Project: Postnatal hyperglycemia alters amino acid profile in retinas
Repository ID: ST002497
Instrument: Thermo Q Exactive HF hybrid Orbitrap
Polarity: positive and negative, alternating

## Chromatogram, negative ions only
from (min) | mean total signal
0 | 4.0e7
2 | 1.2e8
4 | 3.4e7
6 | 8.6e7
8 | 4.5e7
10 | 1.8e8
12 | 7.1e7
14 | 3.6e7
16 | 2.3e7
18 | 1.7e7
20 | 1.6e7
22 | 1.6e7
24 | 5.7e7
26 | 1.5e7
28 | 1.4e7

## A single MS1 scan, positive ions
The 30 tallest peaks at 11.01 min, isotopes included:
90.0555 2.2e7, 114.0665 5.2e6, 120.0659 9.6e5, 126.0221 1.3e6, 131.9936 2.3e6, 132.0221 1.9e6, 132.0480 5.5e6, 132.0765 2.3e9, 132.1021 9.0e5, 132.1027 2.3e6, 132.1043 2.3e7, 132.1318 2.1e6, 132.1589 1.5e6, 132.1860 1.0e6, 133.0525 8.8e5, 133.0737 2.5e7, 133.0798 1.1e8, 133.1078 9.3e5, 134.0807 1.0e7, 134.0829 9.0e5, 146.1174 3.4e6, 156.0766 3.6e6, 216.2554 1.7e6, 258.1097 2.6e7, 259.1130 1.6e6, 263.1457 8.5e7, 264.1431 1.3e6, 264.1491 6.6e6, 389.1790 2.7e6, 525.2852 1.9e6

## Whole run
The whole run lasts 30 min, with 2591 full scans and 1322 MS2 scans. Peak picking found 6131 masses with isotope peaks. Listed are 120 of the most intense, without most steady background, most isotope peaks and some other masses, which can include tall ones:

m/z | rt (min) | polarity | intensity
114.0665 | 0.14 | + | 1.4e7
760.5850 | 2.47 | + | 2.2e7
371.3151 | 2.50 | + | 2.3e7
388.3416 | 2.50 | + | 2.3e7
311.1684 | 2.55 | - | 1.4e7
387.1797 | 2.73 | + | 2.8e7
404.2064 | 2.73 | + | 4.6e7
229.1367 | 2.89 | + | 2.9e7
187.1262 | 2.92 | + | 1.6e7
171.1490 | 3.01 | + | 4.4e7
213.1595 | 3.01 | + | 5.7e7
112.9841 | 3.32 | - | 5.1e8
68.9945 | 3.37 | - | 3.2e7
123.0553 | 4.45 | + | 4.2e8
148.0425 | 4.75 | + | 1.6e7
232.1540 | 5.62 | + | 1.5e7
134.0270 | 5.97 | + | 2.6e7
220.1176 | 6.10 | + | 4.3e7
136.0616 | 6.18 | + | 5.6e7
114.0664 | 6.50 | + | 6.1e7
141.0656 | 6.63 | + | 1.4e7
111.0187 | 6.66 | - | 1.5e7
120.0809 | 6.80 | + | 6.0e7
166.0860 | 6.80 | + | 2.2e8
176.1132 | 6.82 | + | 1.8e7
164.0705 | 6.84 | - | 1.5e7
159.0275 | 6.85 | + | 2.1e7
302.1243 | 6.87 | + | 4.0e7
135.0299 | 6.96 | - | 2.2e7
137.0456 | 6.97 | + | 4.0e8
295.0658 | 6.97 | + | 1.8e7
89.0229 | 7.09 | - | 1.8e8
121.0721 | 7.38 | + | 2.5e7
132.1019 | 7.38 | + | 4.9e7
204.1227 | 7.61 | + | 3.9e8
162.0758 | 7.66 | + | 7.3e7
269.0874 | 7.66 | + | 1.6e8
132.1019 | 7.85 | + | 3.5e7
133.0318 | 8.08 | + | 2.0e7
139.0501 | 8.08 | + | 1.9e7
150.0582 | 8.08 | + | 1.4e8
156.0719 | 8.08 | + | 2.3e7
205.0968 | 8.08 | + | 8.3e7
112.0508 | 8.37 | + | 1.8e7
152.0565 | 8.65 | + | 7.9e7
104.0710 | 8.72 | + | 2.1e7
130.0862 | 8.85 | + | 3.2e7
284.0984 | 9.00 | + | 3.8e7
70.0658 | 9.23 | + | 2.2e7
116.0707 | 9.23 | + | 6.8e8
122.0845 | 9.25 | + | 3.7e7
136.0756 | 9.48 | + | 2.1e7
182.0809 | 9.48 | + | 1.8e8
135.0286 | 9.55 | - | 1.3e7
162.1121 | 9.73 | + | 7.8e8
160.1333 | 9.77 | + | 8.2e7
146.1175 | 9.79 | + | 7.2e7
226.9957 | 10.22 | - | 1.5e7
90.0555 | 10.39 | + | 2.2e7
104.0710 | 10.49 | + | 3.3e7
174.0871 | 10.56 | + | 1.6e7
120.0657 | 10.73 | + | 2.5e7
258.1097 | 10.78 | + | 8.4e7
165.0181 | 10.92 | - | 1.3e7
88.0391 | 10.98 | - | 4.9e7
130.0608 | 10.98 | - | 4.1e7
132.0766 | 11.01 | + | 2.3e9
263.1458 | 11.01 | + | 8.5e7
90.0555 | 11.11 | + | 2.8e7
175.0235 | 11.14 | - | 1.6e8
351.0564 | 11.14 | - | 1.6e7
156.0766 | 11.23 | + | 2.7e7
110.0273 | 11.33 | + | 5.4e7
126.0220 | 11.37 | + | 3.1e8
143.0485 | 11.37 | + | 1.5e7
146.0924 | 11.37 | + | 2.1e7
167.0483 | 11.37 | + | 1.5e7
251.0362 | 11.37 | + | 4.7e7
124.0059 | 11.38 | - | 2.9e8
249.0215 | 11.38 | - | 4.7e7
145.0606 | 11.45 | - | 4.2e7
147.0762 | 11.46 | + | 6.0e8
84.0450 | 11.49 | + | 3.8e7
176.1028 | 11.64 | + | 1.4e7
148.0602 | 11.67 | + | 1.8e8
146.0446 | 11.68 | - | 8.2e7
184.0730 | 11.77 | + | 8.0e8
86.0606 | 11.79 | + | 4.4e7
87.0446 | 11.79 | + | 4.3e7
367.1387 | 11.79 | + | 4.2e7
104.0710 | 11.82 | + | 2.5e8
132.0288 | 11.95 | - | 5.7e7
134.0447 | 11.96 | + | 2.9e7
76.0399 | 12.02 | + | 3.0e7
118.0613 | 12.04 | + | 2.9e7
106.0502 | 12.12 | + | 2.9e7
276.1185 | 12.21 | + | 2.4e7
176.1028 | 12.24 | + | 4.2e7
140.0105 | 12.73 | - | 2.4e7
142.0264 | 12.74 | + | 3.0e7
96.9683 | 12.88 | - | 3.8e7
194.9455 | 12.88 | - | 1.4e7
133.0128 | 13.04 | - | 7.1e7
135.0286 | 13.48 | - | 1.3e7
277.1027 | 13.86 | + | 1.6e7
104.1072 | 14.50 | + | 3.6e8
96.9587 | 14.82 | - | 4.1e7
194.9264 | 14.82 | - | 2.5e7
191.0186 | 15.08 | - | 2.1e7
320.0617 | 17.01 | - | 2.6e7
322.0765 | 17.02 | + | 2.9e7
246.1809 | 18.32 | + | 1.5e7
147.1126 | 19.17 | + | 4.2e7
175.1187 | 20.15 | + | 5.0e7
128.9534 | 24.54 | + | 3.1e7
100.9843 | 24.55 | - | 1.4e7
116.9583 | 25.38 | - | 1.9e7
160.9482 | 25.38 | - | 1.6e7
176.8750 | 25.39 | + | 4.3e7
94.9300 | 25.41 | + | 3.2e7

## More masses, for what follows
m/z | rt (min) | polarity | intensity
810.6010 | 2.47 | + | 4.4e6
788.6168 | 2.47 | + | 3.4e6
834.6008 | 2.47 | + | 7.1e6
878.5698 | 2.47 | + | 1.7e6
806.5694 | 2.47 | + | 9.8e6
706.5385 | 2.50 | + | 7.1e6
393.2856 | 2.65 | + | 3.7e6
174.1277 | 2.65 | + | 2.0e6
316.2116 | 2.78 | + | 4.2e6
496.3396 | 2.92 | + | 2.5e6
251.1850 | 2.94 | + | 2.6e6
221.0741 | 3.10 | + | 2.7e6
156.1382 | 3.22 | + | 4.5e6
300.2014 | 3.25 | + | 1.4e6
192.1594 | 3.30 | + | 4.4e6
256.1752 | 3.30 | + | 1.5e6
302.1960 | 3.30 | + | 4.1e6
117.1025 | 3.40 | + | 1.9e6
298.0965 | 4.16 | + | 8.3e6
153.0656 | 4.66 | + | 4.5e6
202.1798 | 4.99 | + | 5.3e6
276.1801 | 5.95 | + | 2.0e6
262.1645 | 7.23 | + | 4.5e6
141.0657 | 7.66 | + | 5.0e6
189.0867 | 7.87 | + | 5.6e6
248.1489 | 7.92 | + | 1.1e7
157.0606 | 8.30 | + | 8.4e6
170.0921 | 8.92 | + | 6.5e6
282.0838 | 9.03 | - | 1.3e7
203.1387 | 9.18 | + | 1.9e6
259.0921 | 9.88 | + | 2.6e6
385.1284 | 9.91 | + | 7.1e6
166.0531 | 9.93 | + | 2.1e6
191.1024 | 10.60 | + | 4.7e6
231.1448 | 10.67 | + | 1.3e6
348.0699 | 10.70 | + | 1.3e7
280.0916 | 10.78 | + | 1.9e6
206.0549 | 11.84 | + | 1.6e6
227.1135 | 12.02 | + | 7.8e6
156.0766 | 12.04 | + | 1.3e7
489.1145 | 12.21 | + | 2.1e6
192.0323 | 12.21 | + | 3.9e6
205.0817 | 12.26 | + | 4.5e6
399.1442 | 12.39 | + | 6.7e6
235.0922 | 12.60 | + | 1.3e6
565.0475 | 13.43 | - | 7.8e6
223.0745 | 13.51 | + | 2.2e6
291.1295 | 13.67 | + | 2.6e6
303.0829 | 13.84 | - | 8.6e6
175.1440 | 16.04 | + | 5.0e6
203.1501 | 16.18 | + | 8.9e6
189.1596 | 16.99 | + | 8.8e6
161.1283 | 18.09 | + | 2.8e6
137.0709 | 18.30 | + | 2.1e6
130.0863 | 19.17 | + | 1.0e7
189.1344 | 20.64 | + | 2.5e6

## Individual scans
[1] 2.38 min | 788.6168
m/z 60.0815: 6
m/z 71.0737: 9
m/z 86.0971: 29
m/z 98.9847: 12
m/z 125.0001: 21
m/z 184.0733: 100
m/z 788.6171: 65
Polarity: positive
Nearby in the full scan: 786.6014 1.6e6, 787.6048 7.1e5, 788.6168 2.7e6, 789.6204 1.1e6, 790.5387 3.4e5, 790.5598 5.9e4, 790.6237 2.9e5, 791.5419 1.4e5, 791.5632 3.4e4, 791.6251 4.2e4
Lipid: PC 36:1 (C44H86NO8P, [M+H]+).
Fragment ions:
  m/z 60.0815 C3H10N+
  m/z 86.0971 C5H12N+
  m/z 98.9847 H4O4P+
  m/z 125.0001 C2H6O4P+
  m/z 184.0733 C5H15NO4P+
  m/z 788.6171 precursor

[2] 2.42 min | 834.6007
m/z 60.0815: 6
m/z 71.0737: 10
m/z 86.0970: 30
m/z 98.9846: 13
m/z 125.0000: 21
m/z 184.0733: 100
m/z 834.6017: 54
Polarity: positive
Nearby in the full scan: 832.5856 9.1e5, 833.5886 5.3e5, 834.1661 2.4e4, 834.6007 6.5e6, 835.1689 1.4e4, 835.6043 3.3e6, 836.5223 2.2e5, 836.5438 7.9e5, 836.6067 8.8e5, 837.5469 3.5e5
PC 40:6, C48H84NO8P, [M+H]+; phosphatidylcholine by its class-specific fragments.
Fragment ions:
  m/z 60.0815 C3H10N+
  m/z 86.0970 C5H12N+
  m/z 98.9846 H4O4P+
  m/z 125.0000 C2H6O4P+
  m/z 184.0733 C5H15NO4P+
  m/z 834.6017 precursor

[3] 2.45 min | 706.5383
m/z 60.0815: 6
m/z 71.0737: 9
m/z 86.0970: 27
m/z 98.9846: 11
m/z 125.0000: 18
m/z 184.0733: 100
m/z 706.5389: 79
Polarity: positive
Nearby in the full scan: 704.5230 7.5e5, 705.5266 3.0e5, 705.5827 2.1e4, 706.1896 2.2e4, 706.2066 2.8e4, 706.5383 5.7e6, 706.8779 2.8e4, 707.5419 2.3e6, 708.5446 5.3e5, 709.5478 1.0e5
PC 30:0, C38H76NO8P, [M+H]+; phosphatidylcholine by its class-specific fragments.
Fragment ions:
  m/z 60.0815 C3H10N+
  m/z 86.0970 C5H12N+
  m/z 98.9846 H4O4P+
  m/z 125.0000 C2H6O4P+
  m/z 184.0733 C5H15NO4P+
  m/z 706.5389 precursor

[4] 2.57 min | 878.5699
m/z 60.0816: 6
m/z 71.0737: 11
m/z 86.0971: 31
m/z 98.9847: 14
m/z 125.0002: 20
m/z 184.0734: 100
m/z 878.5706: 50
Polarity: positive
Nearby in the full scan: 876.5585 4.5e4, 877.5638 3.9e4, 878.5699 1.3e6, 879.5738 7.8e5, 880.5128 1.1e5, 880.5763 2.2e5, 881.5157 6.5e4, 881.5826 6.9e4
PC 44:12, C52H80NO8P, [M+H]+; phosphatidylcholine by its class-specific fragments.
Fragment ions:
  m/z 60.0816 C3H10N+
  m/z 86.0971 C5H12N+
  m/z 98.9847 H4O4P+
  m/z 125.0002 C2H6O4P+
  m/z 184.0734 C5H15NO4P+
  m/z 878.5706 precursor

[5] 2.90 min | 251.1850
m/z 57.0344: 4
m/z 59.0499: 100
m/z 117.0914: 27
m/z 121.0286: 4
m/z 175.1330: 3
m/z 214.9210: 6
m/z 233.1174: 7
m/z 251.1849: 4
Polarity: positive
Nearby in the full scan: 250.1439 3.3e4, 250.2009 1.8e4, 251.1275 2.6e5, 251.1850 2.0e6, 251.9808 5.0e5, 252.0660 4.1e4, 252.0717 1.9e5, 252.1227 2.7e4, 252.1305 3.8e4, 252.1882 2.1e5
Tentatively Tetrapropylene glycol, CC(O)COC(C)COC(C)COC(C)CO (C12H26O5, [M+H]+). (p = 0.52). Class: Organooxygen compounds.
Fragment ions:
  m/z 57.0344 C3H5O+
  m/z 59.0499 C3H7O+
  m/z 117.0914 C6H13O2+
  m/z 251.1849 precursor
Chance of each structure for C12H26O5 [M+H]+:
  Tetrapropylene glycol, CC(O)COC(C)COC(C)COC(C)CO, p=0.52
  CC(O)COCC(C)OC(C)COCC(C)O, p=0.07
  1-[2-[2-(2-hydroxypropoxy)propoxy]propoxy]propan-2-ol, CC(O)COCC(C)OCC(C)OCC(C)O, p=0.06
  3-[3-[3-(3-hydroxypropoxy)propoxy]propoxy]propan-1-ol, OCCCOCCCOCCCOCCCO, p=0.04
  none of these, p=0.31

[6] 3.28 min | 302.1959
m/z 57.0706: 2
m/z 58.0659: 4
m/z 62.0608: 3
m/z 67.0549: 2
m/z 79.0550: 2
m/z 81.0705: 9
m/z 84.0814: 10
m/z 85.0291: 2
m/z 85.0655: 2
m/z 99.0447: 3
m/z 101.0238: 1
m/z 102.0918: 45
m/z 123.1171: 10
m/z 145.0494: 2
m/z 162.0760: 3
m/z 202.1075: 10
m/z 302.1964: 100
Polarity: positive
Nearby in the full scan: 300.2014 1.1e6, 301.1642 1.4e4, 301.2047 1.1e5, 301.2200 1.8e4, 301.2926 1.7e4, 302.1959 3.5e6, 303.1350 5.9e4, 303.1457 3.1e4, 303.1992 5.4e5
[M+H]+ of C15H27NO5; a weak lead is CC1(C)CC(OC(=O)CCC(=O)O)CC(C)(C)N1CCO or something close to it. (p = 0.50).
Fragment ions:
  m/z 58.0659 C3H8N+
  m/z 62.0608 C2H8NO+
  m/z 67.0549 C5H7+
  m/z 79.0550 C6H7+
  m/z 81.0705 C6H9+
  m/z 84.0814 C5H10N+
  m/z 85.0655 C5H9O+
  m/z 99.0447 C5H7O2+
  m/z 102.0918 C5H12NO+
  m/z 123.1171 C9H15+
  m/z 162.0760 C6H12NO4+
  m/z 202.1075 C9H16NO4+
  m/z 302.1964 precursor

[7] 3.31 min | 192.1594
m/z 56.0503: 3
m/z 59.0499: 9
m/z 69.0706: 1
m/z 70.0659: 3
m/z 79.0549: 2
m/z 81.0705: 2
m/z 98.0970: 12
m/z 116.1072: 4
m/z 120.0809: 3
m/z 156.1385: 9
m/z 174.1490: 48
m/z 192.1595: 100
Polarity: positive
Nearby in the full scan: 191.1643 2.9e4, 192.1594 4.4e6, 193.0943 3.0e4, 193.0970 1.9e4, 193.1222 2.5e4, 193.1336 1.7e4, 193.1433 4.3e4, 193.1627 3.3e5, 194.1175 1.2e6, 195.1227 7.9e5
Triisopropanolamine, C9H21NO3, [M+H]+, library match (level 2). SMILES CC(O)CN(CC(C)O)CC(C)O.
Fragment ions:
  m/z 59.0499 C3H7O+
  m/z 81.0705 C6H9+
  m/z 98.0970 C6H12N+
  m/z 116.1072 C6H14NO+
  m/z 156.1385 C9H18NO+
  m/z 174.1490 C9H20NO2+
  m/z 192.1595 precursor

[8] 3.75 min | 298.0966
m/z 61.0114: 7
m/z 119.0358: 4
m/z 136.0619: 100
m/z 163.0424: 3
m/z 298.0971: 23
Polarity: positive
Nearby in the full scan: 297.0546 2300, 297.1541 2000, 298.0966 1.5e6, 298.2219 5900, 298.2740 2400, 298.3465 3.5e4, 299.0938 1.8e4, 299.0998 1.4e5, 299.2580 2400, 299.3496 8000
5'-methylthioadenosine, C11H15N5O3S, [M+H]+, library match (level 2). SMILES CSCC1OC(n2cnc3c(N)ncnc32)C(O)C1O. Belongs to Nucleosides, nucleotides, and analogues > 5-deoxyribonucleosides.
Fragment ions:
  m/z 61.0114 C2H5S+
  m/z 136.0619 C5H6N5+ protonated adenine
  m/z 163.0424 C6H11O3S+ (piece *C1OC(CSC)C(O)C1O)
  m/z 298.0971 precursor

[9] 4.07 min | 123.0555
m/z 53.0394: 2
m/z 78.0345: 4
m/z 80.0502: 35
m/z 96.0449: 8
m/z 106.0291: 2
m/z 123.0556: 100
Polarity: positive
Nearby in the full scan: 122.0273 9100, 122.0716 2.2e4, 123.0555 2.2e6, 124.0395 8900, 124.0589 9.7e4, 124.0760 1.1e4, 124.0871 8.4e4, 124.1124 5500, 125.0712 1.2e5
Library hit: Nicotinamide; C6H6N2O; [M+H]+; NC(=O)c1cccnc1.
Fragment ions:
  m/z 53.0394 C4H5+
  m/z 78.0345 C5H4N+
  m/z 80.0502 C5H6N+
  m/z 96.0449 C5H6NO+
  m/z 106.0291 C6H4NO+
  m/z 123.0556 precursor

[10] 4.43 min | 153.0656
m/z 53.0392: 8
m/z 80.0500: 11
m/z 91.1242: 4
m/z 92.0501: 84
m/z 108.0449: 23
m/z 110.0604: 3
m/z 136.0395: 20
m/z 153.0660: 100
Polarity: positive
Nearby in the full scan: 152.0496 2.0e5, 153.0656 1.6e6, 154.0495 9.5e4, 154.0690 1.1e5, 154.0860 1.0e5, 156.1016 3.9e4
Likely N1-Methyl-4-pyridone-3-carboxamide, Cn1ccc(=O)c(C(N)=O)c1 (C7H8N2O2, [M+H]+). (p = 0.75). Class: Pyridines and derivatives.
Fragment ions:
  m/z 53.0392 C4H5+
  m/z 80.0500 C5H6N+
  m/z 92.0501 C6H6N+
  m/z 108.0449 C6H6NO+
  m/z 110.0604 C6H8NO+
  m/z 136.0395 C7H6NO2+
  m/z 153.0660 precursor
Chance of each structure for C7H8N2O2 [M+H]+:
  N1-Methyl-4-pyridone-3-carboxamide, Cn1ccc(=O)c(C(N)=O)c1, p=0.75
  N1-Methyl-2-pyridone-5-carboxamide, Cn1cc(C(N)=O)ccc1=O, p=0.19
  none of these, p=0.06

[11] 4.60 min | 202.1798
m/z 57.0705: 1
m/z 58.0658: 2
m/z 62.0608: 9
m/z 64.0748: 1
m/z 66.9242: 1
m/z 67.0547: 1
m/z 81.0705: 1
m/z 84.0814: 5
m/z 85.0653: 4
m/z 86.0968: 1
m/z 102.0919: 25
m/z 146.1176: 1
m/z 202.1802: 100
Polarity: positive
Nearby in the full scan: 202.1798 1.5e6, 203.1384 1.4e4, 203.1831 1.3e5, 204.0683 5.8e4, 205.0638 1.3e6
4-Hydroxy-1-(2-hydroxyethyl)-2,2,6,6-tetramethylpiperidine, C11H23NO2, [M+H]+, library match (level 2). SMILES CC1(C)CC(O)CC(C)(C)N1CCO.
Fragment ions:
  m/z 57.0705 C4H9+
  m/z 58.0658 C3H8N+
  m/z 62.0608 C2H8NO+
  m/z 67.0547 C5H7+
  m/z 81.0705 C6H9+
  m/z 84.0814 C5H10N+ tetrahydropyridinium (piperidine type)
  m/z 85.0653 C5H9O+
  m/z 102.0919 C5H12NO+
  m/z 146.1176 C7H16NO2+
  m/z 202.1802 precursor

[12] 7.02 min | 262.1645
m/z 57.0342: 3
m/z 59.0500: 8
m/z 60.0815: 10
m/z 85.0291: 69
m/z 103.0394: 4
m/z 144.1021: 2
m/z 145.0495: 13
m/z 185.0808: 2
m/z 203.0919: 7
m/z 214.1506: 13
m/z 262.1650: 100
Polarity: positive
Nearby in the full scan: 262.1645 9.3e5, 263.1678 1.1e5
Fragments are those of a acylcarnitine. Mass fits CAR 5:0;O, C12H23NO5, as [M+H]+. Only the carbons, unsaturation and extra oxygens of the chain are known.
Fragment ions:
  m/z 57.0342 C3H5O+
  m/z 59.0500 C3H7O+
  m/z 60.0815 C3H10N+
  m/z 85.0291 C4H5O2+
  m/z 103.0394 C4H7O3+
  m/z 145.0495 C6H9O4+
  m/z 203.0919 C9H15O5+
  m/z 262.1650 precursor

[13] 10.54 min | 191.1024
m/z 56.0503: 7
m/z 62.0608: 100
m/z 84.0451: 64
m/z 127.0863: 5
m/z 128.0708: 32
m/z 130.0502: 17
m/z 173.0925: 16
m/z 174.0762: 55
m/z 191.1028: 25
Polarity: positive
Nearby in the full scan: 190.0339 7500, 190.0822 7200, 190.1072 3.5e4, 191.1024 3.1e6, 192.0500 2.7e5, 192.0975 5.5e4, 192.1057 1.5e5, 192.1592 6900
Tentatively n5-(2-hydroxyethyl)-l-glutamine, NC(CCC(=O)NCCO)C(=O)O (C7H14N2O4, [M+H]+). (p = 0.65). Class: Carboxylic acids and derivatives.
Fragment ions:
  m/z 56.0503 C3H6N+
  m/z 62.0608 C2H8NO+
  m/z 84.0451 C4H6NO+
  m/z 127.0863 C6H11N2O+
  m/z 128.0708 C6H10NO2+
  m/z 130.0502 C5H8NO3+
  m/z 173.0925 C7H13N2O3+
  m/z 174.0762 C7H12NO4+
  m/z 191.1028 precursor
Chance of each structure for C7H14N2O4 [M+H]+:
  n5-(2-hydroxyethyl)-l-glutamine, NC(CCC(=O)NCCO)C(=O)O, p=0.65
  2-amino-5-(2-aminoethoxy)-5-oxopentanoic acid, NCCOC(=O)CCC(N)C(=O)O, p=0.12
  none of these, p=0.23

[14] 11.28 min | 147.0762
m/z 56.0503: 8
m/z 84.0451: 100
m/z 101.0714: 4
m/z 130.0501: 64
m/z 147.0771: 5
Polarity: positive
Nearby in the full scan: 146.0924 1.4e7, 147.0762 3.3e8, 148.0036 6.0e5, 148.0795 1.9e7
Glutamine, C5H10N2O3, [M+H]+, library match (level 2). SMILES OC(=O)C(N)CCC(=N)O.
Fragment ions:
  m/z 56.0503 C3H6N+
  m/z 84.0451 C4H6NO+
  m/z 101.0714 C4H9N2O+
  m/z 130.0501 C5H8NO3+
  m/z 147.0771 precursor

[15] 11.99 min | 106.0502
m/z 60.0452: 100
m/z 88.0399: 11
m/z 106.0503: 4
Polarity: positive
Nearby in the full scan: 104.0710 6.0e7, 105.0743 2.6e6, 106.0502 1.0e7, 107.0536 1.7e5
SERINE, NC(CO)C(=O)O; C3H7NO3, [M+H]+. No standard was run. (p = 0.92). Class: Carboxylic acids and derivatives.
Fragment ions:
  m/z 60.0452 C2H6NO+
  m/z 88.0399 C3H6NO2+
  m/z 106.0503 precursor
Chance of each structure for C3H7NO3 [M+H]+:
  SERINE, NC(CO)C(=O)O, p=0.92
  none of these, p=0.08

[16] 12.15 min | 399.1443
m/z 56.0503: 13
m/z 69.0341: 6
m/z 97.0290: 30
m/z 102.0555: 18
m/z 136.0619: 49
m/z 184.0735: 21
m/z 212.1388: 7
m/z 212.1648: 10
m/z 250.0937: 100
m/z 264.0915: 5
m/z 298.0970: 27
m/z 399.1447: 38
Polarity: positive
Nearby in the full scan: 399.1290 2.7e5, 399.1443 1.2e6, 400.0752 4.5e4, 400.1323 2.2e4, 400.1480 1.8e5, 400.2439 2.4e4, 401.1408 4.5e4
S-adenosyl-L-methionine, C15H23N6O5S, [M]+, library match (level 2). SMILES C[S+](CCC(N)C(=O)O)CC1OC(n2cnc3c(N)ncnc32)C(O)C1O.
Fragment ions:
  m/z 56.0503 C3H6N+
  m/z 69.0341 C4H5O+
  m/z 97.0290 C5H5O2+
  m/z 102.0555 C4H8NO2+ (piece *CCC(N)C(=O)O)
  m/z 136.0619 C5H6N5+ protonated adenine
  m/z 250.0937 C10H12N5O3+ (piece *CC1OC(n2cnc3c(N)ncnc32)C(O)C1O)
  m/z 298.0970 C11H16N5O3S+
  m/z 399.1447 precursor

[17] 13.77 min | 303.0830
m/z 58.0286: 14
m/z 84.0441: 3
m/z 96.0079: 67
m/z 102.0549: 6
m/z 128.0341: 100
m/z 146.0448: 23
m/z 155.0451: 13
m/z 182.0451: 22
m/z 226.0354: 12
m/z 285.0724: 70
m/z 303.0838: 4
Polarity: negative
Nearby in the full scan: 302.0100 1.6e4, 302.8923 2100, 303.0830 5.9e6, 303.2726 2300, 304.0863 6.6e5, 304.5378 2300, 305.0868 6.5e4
Neutral formula C11H16N2O8 ([M-H]-); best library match spaglumic acid, SMILES CC(=O)NC(CC(=O)O)C(=O)NC(CCC(=O)O)C(=O)O.
Fragment ions:
  m/z 226.0354 C9H8NO6-
  m/z 285.0724 C11H13N2O7-
  m/z 303.0838 precursor

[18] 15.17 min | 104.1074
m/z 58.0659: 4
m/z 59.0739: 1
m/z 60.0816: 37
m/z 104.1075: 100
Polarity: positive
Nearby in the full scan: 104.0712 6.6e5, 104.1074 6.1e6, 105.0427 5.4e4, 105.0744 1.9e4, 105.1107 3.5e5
Likely Choline, C[N+](C)(C)CCO (C5H14NO, [M]+). (p = 0.80). Class: Organonitrogen compounds.
Fragment ions:
  m/z 58.0659 C3H8N+ dimethyliminium
  m/z 60.0816 C3H10N+ protonated trimethylamine
  m/z 104.1075 precursor
Chance of each structure for C5H14NO [M]+:
  Choline, C[N+](C)(C)CCO, p=0.80
  none of these, p=0.20

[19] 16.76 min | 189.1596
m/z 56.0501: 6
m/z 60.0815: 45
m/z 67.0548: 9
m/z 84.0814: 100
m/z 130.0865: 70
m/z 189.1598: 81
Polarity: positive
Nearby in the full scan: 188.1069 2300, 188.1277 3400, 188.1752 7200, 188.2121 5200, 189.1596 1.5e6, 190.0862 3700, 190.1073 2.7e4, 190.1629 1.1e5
Level 2: Nepsilon,nepsilon,nepsilon-trimethyllysine | C9H20N2O2 | [M+H]+ | C[N+](C)(C)CCCCC(N)C(=O)[O-].
Fragment ions:
  m/z 56.0501 C3H6N+
  m/z 60.0815 C3H10N+ protonated trimethylamine
  m/z 67.0548 C5H7+
  m/z 84.0814 C5H10N+
  m/z 130.0865 C6H12NO2+
  m/z 189.1598 precursor

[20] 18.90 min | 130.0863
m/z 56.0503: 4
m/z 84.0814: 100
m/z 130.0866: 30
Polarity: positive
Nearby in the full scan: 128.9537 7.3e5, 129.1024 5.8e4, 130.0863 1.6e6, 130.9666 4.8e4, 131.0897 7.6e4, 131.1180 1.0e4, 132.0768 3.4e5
Tentatively Pipecolic acid, O=C(O)C1CCCCN1 (C6H11NO2, [M+H]+). (p = 0.52).
Fragment ions:
  m/z 56.0503 C3H6N+
  m/z 84.0814 C5H10N+
  m/z 130.0866 precursor
Chance of each structure for C6H11NO2 [M+H]+:
  Pipecolic acid, O=C(O)C1CCCCN1, p=0.52
  none of these, p=0.48

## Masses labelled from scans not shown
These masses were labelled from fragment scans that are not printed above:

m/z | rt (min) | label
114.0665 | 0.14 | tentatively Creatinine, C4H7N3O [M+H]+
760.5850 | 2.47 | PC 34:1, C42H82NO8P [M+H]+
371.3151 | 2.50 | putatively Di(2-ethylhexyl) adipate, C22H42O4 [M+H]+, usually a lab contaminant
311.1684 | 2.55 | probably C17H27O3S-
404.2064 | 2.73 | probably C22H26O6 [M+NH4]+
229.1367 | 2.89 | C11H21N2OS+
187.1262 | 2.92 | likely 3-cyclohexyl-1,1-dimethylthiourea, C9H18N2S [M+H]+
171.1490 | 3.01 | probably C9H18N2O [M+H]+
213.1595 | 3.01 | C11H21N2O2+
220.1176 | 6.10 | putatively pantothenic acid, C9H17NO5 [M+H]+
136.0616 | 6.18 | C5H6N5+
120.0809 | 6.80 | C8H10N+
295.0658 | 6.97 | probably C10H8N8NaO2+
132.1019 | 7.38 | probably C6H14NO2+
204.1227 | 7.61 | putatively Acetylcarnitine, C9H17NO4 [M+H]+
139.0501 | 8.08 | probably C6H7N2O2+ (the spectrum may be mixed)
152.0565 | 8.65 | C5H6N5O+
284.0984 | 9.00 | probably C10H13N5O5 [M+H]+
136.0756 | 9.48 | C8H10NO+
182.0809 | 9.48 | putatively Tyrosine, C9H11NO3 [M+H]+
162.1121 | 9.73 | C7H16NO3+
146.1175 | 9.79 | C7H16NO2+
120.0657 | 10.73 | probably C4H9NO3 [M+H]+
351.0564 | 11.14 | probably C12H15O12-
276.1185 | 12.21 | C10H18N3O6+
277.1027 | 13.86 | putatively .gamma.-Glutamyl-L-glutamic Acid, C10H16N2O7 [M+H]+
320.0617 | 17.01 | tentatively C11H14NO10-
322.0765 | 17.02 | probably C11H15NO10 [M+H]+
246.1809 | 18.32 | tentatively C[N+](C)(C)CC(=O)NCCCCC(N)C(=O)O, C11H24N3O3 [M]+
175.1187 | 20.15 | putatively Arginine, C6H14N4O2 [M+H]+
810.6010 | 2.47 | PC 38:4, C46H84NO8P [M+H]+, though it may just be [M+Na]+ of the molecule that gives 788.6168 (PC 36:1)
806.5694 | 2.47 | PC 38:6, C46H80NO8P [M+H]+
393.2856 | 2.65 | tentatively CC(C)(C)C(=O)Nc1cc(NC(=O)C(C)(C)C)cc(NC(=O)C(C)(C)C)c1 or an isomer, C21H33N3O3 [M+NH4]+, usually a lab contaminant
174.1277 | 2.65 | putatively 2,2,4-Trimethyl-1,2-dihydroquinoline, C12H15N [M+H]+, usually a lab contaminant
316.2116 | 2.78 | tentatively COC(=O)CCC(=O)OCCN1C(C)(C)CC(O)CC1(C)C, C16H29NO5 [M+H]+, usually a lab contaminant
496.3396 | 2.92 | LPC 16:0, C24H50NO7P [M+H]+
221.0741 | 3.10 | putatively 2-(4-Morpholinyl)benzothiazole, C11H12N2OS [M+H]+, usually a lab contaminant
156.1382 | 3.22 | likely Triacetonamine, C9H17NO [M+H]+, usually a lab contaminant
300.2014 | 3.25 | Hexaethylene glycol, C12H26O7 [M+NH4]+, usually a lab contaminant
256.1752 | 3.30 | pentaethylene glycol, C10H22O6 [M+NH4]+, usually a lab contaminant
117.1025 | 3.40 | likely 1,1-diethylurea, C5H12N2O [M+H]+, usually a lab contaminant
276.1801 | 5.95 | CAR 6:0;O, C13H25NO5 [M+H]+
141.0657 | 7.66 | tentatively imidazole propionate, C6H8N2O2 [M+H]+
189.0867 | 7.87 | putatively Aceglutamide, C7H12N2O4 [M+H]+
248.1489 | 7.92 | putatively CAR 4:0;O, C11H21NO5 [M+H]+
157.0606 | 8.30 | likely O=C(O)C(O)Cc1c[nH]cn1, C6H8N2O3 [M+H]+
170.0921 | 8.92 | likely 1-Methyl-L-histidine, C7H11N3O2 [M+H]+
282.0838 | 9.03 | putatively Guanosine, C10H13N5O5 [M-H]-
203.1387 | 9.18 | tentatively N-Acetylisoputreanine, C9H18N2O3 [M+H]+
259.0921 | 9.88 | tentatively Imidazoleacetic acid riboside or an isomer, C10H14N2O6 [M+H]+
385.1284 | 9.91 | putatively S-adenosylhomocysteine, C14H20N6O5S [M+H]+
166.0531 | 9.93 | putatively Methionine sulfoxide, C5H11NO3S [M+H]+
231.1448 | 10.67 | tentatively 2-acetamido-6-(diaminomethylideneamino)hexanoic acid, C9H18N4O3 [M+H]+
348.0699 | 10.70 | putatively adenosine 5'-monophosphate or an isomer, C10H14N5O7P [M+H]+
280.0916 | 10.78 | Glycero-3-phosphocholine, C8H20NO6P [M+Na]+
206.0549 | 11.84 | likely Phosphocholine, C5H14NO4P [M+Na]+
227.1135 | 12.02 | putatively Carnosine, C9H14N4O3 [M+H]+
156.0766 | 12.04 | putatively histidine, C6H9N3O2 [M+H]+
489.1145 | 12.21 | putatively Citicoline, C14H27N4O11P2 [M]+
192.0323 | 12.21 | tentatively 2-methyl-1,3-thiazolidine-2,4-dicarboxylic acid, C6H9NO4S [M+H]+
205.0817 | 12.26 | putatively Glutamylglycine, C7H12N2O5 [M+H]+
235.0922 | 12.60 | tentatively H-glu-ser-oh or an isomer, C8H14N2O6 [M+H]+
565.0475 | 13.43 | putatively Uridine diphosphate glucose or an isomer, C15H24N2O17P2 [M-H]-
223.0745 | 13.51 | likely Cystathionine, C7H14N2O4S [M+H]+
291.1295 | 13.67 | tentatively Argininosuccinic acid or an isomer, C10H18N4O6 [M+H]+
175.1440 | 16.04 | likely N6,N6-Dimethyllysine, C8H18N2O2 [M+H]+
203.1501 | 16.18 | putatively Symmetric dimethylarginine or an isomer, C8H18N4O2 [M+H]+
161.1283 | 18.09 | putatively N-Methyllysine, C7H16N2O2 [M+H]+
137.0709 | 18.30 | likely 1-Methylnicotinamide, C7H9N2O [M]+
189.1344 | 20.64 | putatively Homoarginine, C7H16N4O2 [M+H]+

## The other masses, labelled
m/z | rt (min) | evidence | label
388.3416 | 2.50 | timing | probably [M+NH4]+ of the molecule that gives 371.3151 (putatively Di(2-ethylhexyl) adipate), usually a lab contaminant
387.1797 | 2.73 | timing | probably [M+H]+ of the molecule that gives 404.2064 (C22H26O6)
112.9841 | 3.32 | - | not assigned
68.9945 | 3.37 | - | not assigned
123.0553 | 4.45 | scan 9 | putatively Nicotinamide, C6H6N2O [M+H]+
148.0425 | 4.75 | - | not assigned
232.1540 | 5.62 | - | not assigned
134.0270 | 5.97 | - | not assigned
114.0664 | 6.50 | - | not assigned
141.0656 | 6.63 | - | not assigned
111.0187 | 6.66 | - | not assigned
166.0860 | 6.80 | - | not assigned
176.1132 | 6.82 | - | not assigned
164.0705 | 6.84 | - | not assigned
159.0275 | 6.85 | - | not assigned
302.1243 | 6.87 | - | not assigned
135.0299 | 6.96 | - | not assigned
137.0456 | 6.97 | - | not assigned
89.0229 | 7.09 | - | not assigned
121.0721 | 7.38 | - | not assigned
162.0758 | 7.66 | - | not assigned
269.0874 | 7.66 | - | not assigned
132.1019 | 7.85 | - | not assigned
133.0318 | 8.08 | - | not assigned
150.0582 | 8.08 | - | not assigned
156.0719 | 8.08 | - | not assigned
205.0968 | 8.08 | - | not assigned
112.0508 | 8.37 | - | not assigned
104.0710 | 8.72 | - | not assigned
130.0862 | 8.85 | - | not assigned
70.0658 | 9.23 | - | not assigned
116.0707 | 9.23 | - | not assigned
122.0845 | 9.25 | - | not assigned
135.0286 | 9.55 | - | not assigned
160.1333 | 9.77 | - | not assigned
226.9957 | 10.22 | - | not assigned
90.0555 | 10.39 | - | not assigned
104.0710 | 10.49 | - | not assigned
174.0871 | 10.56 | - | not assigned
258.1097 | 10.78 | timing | probably [M+H]+ of the molecule that gives 280.0916 (Glycero-3-phosphocholine)
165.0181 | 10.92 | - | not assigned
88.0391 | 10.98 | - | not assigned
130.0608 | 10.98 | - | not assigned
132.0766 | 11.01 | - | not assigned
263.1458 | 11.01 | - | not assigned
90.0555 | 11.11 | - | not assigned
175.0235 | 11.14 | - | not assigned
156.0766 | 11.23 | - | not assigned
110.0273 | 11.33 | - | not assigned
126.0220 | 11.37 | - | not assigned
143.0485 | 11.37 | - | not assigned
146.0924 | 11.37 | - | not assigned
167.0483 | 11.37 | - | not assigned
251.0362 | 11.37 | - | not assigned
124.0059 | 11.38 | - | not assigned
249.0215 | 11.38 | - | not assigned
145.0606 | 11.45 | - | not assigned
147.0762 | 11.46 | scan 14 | putatively Glutamine, C5H10N2O3 [M+H]+
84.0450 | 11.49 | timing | probably an in-source fragment of the molecule that gives 147.0762 (putatively Glutamine)
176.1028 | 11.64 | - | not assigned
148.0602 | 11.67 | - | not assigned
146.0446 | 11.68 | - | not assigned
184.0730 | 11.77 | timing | probably [M+H]+ of the molecule that gives 206.0549 (likely Phosphocholine)
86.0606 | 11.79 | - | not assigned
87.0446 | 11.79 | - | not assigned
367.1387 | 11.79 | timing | probably [2M+H]+ of the molecule that gives 206.0549 (likely Phosphocholine)
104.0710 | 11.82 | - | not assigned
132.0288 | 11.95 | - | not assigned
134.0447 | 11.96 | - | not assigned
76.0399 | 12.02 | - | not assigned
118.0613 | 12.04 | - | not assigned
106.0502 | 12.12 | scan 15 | SERINE, C3H7NO3 [M+H]+
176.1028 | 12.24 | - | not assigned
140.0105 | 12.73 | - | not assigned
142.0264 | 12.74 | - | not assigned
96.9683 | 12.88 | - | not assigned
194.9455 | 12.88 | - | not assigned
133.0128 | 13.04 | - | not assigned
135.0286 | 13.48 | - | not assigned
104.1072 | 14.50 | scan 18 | likely Choline, C5H14NO [M]+
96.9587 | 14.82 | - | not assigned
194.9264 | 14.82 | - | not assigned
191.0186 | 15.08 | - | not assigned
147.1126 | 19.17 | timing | probably [M+NH4]+ of the molecule that gives 130.0863 (tentatively Pipecolic acid)
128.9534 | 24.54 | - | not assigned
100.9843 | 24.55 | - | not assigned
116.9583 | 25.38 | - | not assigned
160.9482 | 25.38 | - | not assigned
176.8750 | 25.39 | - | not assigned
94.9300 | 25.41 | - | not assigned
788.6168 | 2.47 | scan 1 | PC 36:1, C44H86NO8P [M+H]+
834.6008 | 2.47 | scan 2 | PC 40:6, C48H84NO8P [M+H]+
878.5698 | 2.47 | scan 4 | PC 44:12, C52H80NO8P [M+H]+
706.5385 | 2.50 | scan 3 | PC 30:0, C38H76NO8P [M+H]+
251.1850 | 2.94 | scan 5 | tentatively Tetrapropylene glycol, C12H26O5 [M+H]+, usually a lab contaminant
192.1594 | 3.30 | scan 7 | putatively Triisopropanolamine, C9H21NO3 [M+H]+, usually a lab contaminant
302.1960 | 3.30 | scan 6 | tentatively CC1(C)CC(OC(=O)CCC(=O)O)CC(C)(C)N1CCO or an isomer, C15H27NO5 [M+H]+, usually a lab contaminant
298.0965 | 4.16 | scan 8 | putatively 5'-methylthioadenosine, C11H15N5O3S [M+H]+
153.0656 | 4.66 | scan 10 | likely N1-Methyl-4-pyridone-3-carboxamide, C7H8N2O2 [M+H]+
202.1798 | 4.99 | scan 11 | putatively 4-Hydroxy-1-(2-hydroxyethyl)-2,2,6,6-tetramethylpiperidine, C11H23NO2 [M+H]+, usually a lab contaminant
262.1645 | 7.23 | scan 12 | CAR 5:0;O, C12H23NO5 [M+H]+
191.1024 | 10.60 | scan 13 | tentatively n5-(2-hydroxyethyl)-l-glutamine, C7H14N2O4 [M+H]+
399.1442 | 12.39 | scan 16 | putatively S-adenosyl-L-methionine, C15H23N6O5S [M]+
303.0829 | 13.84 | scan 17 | putatively spaglumic acid, C11H16N2O8 [M-H]-
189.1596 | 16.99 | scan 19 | putatively Nepsilon,nepsilon,nepsilon-trimethyllysine, C9H20N2O2 [M+H]+
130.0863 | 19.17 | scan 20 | tentatively Pipecolic acid, C6H11NO2 [M+H]+

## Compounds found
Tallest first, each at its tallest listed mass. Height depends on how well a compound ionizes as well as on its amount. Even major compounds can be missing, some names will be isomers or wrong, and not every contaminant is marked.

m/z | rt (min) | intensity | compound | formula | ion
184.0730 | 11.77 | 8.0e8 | likely Phosphocholine | C5H14NO4P | probably [M+H]+
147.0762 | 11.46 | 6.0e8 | putatively Glutamine | C5H10N2O3 | [M+H]+
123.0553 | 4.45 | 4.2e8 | putatively Nicotinamide | C6H6N2O | [M+H]+
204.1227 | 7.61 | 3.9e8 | putatively Acetylcarnitine | C9H17NO4 | [M+H]+
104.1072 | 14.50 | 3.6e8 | likely Choline | C5H14NO | [M]+
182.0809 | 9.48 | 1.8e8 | putatively Tyrosine | C9H11NO3 | [M+H]+
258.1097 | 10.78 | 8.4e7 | Glycero-3-phosphocholine | C8H20NO6P | probably [M+H]+
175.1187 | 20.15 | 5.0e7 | putatively Arginine | C6H14N4O2 | [M+H]+
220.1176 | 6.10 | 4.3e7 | putatively pantothenic acid | C9H17NO5 | [M+H]+
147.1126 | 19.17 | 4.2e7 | tentatively Pipecolic acid | C6H11NO2 | probably [M+NH4]+
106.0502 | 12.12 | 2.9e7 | SERINE | C3H7NO3 | [M+H]+
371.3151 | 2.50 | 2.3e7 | putatively Di(2-ethylhexyl) adipate, usually a lab contaminant | C22H42O4 | [M+H]+
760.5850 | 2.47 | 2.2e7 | PC 34:1 | C42H82NO8P | [M+H]+
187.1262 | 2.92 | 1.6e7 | likely 3-cyclohexyl-1,1-dimethylthiourea | C9H18N2S | [M+H]+
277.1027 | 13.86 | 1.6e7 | putatively .gamma.-Glutamyl-L-glutamic Acid | C10H16N2O7 | [M+H]+
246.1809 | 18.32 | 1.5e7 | tentatively C[N+](C)(C)CC(=O)NCCCCC(N)C(=O)O | C11H24N3O3 | [M]+
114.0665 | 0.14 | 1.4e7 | tentatively Creatinine | C4H7N3O | [M+H]+
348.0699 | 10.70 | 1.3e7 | putatively adenosine 5'-monophosphate or an isomer | C10H14N5O7P | [M+H]+
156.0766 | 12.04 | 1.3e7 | putatively histidine | C6H9N3O2 | [M+H]+
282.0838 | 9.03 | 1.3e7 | putatively Guanosine | C10H13N5O5 | [M-H]-
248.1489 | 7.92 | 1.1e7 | putatively CAR 4:0;O | C11H21NO5 | [M+H]+
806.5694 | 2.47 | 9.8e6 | PC 38:6 | C46H80NO8P | [M+H]+
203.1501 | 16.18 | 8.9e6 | putatively Symmetric dimethylarginine or an isomer | C8H18N4O2 | [M+H]+
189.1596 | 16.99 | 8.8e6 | putatively Nepsilon,nepsilon,nepsilon-trimethyllysine | C9H20N2O2 | [M+H]+
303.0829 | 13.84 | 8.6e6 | putatively spaglumic acid | C11H16N2O8 | [M-H]-
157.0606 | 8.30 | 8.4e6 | likely O=C(O)C(O)Cc1c[nH]cn1 | C6H8N2O3 | [M+H]+
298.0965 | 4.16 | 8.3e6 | putatively 5'-methylthioadenosine | C11H15N5O3S | [M+H]+
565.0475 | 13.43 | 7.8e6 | putatively Uridine diphosphate glucose or an isomer | C15H24N2O17P2 | [M-H]-
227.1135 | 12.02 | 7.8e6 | putatively Carnosine | C9H14N4O3 | [M+H]+
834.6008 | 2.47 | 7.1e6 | PC 40:6 | C48H84NO8P | [M+H]+
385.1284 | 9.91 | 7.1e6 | putatively S-adenosylhomocysteine | C14H20N6O5S | [M+H]+
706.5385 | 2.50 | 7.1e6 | PC 30:0 | C38H76NO8P | [M+H]+
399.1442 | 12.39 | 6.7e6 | putatively S-adenosyl-L-methionine | C15H23N6O5S | [M]+
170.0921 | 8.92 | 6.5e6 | likely 1-Methyl-L-histidine | C7H11N3O2 | [M+H]+
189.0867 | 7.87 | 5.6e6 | putatively Aceglutamide | C7H12N2O4 | [M+H]+
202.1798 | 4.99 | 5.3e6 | putatively 4-Hydroxy-1-(2-hydroxyethyl)-2,2,6,6-tetramethylpiperidine, usually a lab contaminant | C11H23NO2 | [M+H]+
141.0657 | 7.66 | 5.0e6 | tentatively imidazole propionate | C6H8N2O2 | [M+H]+
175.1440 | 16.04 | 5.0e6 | likely N6,N6-Dimethyllysine | C8H18N2O2 | [M+H]+
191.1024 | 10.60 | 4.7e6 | tentatively n5-(2-hydroxyethyl)-l-glutamine | C7H14N2O4 | [M+H]+
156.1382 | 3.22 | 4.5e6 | likely Triacetonamine, usually a lab contaminant | C9H17NO | [M+H]+
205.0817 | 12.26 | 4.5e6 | putatively Glutamylglycine | C7H12N2O5 | [M+H]+
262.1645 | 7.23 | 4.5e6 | CAR 5:0;O | C12H23NO5 | [M+H]+
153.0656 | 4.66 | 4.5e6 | likely N1-Methyl-4-pyridone-3-carboxamide | C7H8N2O2 | [M+H]+
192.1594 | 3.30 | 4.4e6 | putatively Triisopropanolamine, usually a lab contaminant | C9H21NO3 | [M+H]+
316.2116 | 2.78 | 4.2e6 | tentatively COC(=O)CCC(=O)OCCN1C(C)(C)CC(O)CC1(C)C, usually a lab contaminant | C16H29NO5 | [M+H]+
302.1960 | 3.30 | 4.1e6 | tentatively CC1(C)CC(OC(=O)CCC(=O)O)CC(C)(C)N1CCO or an isomer, usually a lab contaminant | C15H27NO5 | [M+H]+
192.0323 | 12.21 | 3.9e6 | tentatively 2-methyl-1,3-thiazolidine-2,4-dicarboxylic acid | C6H9NO4S | [M+H]+
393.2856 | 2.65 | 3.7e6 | tentatively CC(C)(C)C(=O)Nc1cc(NC(=O)C(C)(C)C)cc(NC(=O)C(C)(C)C)c1 or an isomer, usually a lab contaminant | C21H33N3O3 | [M+NH4]+
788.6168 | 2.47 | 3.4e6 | PC 36:1 | C44H86NO8P | [M+H]+
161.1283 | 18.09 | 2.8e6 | putatively N-Methyllysine | C7H16N2O2 | [M+H]+
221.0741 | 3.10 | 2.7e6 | putatively 2-(4-Morpholinyl)benzothiazole, usually a lab contaminant | C11H12N2OS | [M+H]+
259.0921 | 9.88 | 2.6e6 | tentatively Imidazoleacetic acid riboside or an isomer | C10H14N2O6 | [M+H]+
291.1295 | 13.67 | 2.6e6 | tentatively Argininosuccinic acid or an isomer | C10H18N4O6 | [M+H]+
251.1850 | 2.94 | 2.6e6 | tentatively Tetrapropylene glycol, usually a lab contaminant | C12H26O5 | [M+H]+
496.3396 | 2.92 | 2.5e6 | LPC 16:0 | C24H50NO7P | [M+H]+
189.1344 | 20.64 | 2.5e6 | putatively Homoarginine | C7H16N4O2 | [M+H]+
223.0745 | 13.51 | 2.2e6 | likely Cystathionine | C7H14N2O4S | [M+H]+
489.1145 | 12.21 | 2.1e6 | putatively Citicoline | C14H27N4O11P2 | [M]+
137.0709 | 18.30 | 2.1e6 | likely 1-Methylnicotinamide | C7H9N2O | [M]+
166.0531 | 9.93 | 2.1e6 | putatively Methionine sulfoxide | C5H11NO3S | [M+H]+
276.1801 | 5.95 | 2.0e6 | CAR 6:0;O | C13H25NO5 | [M+H]+
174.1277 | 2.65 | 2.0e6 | putatively 2,2,4-Trimethyl-1,2-dihydroquinoline, usually a lab contaminant | C12H15N | [M+H]+
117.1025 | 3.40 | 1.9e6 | likely 1,1-diethylurea, usually a lab contaminant | C5H12N2O | [M+H]+
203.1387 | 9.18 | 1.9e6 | tentatively N-Acetylisoputreanine | C9H18N2O3 | [M+H]+
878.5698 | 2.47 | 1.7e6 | PC 44:12 | C52H80NO8P | [M+H]+
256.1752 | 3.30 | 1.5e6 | pentaethylene glycol, usually a lab contaminant | C10H22O6 | [M+NH4]+
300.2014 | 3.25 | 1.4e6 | Hexaethylene glycol, usually a lab contaminant | C12H26O7 | [M+NH4]+
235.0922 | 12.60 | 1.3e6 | tentatively H-glu-ser-oh or an isomer | C8H14N2O6 | [M+H]+
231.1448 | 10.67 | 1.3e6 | tentatively 2-acetamido-6-(diaminomethylideneamino)hexanoic acid | C9H18N4O3 | [M+H]+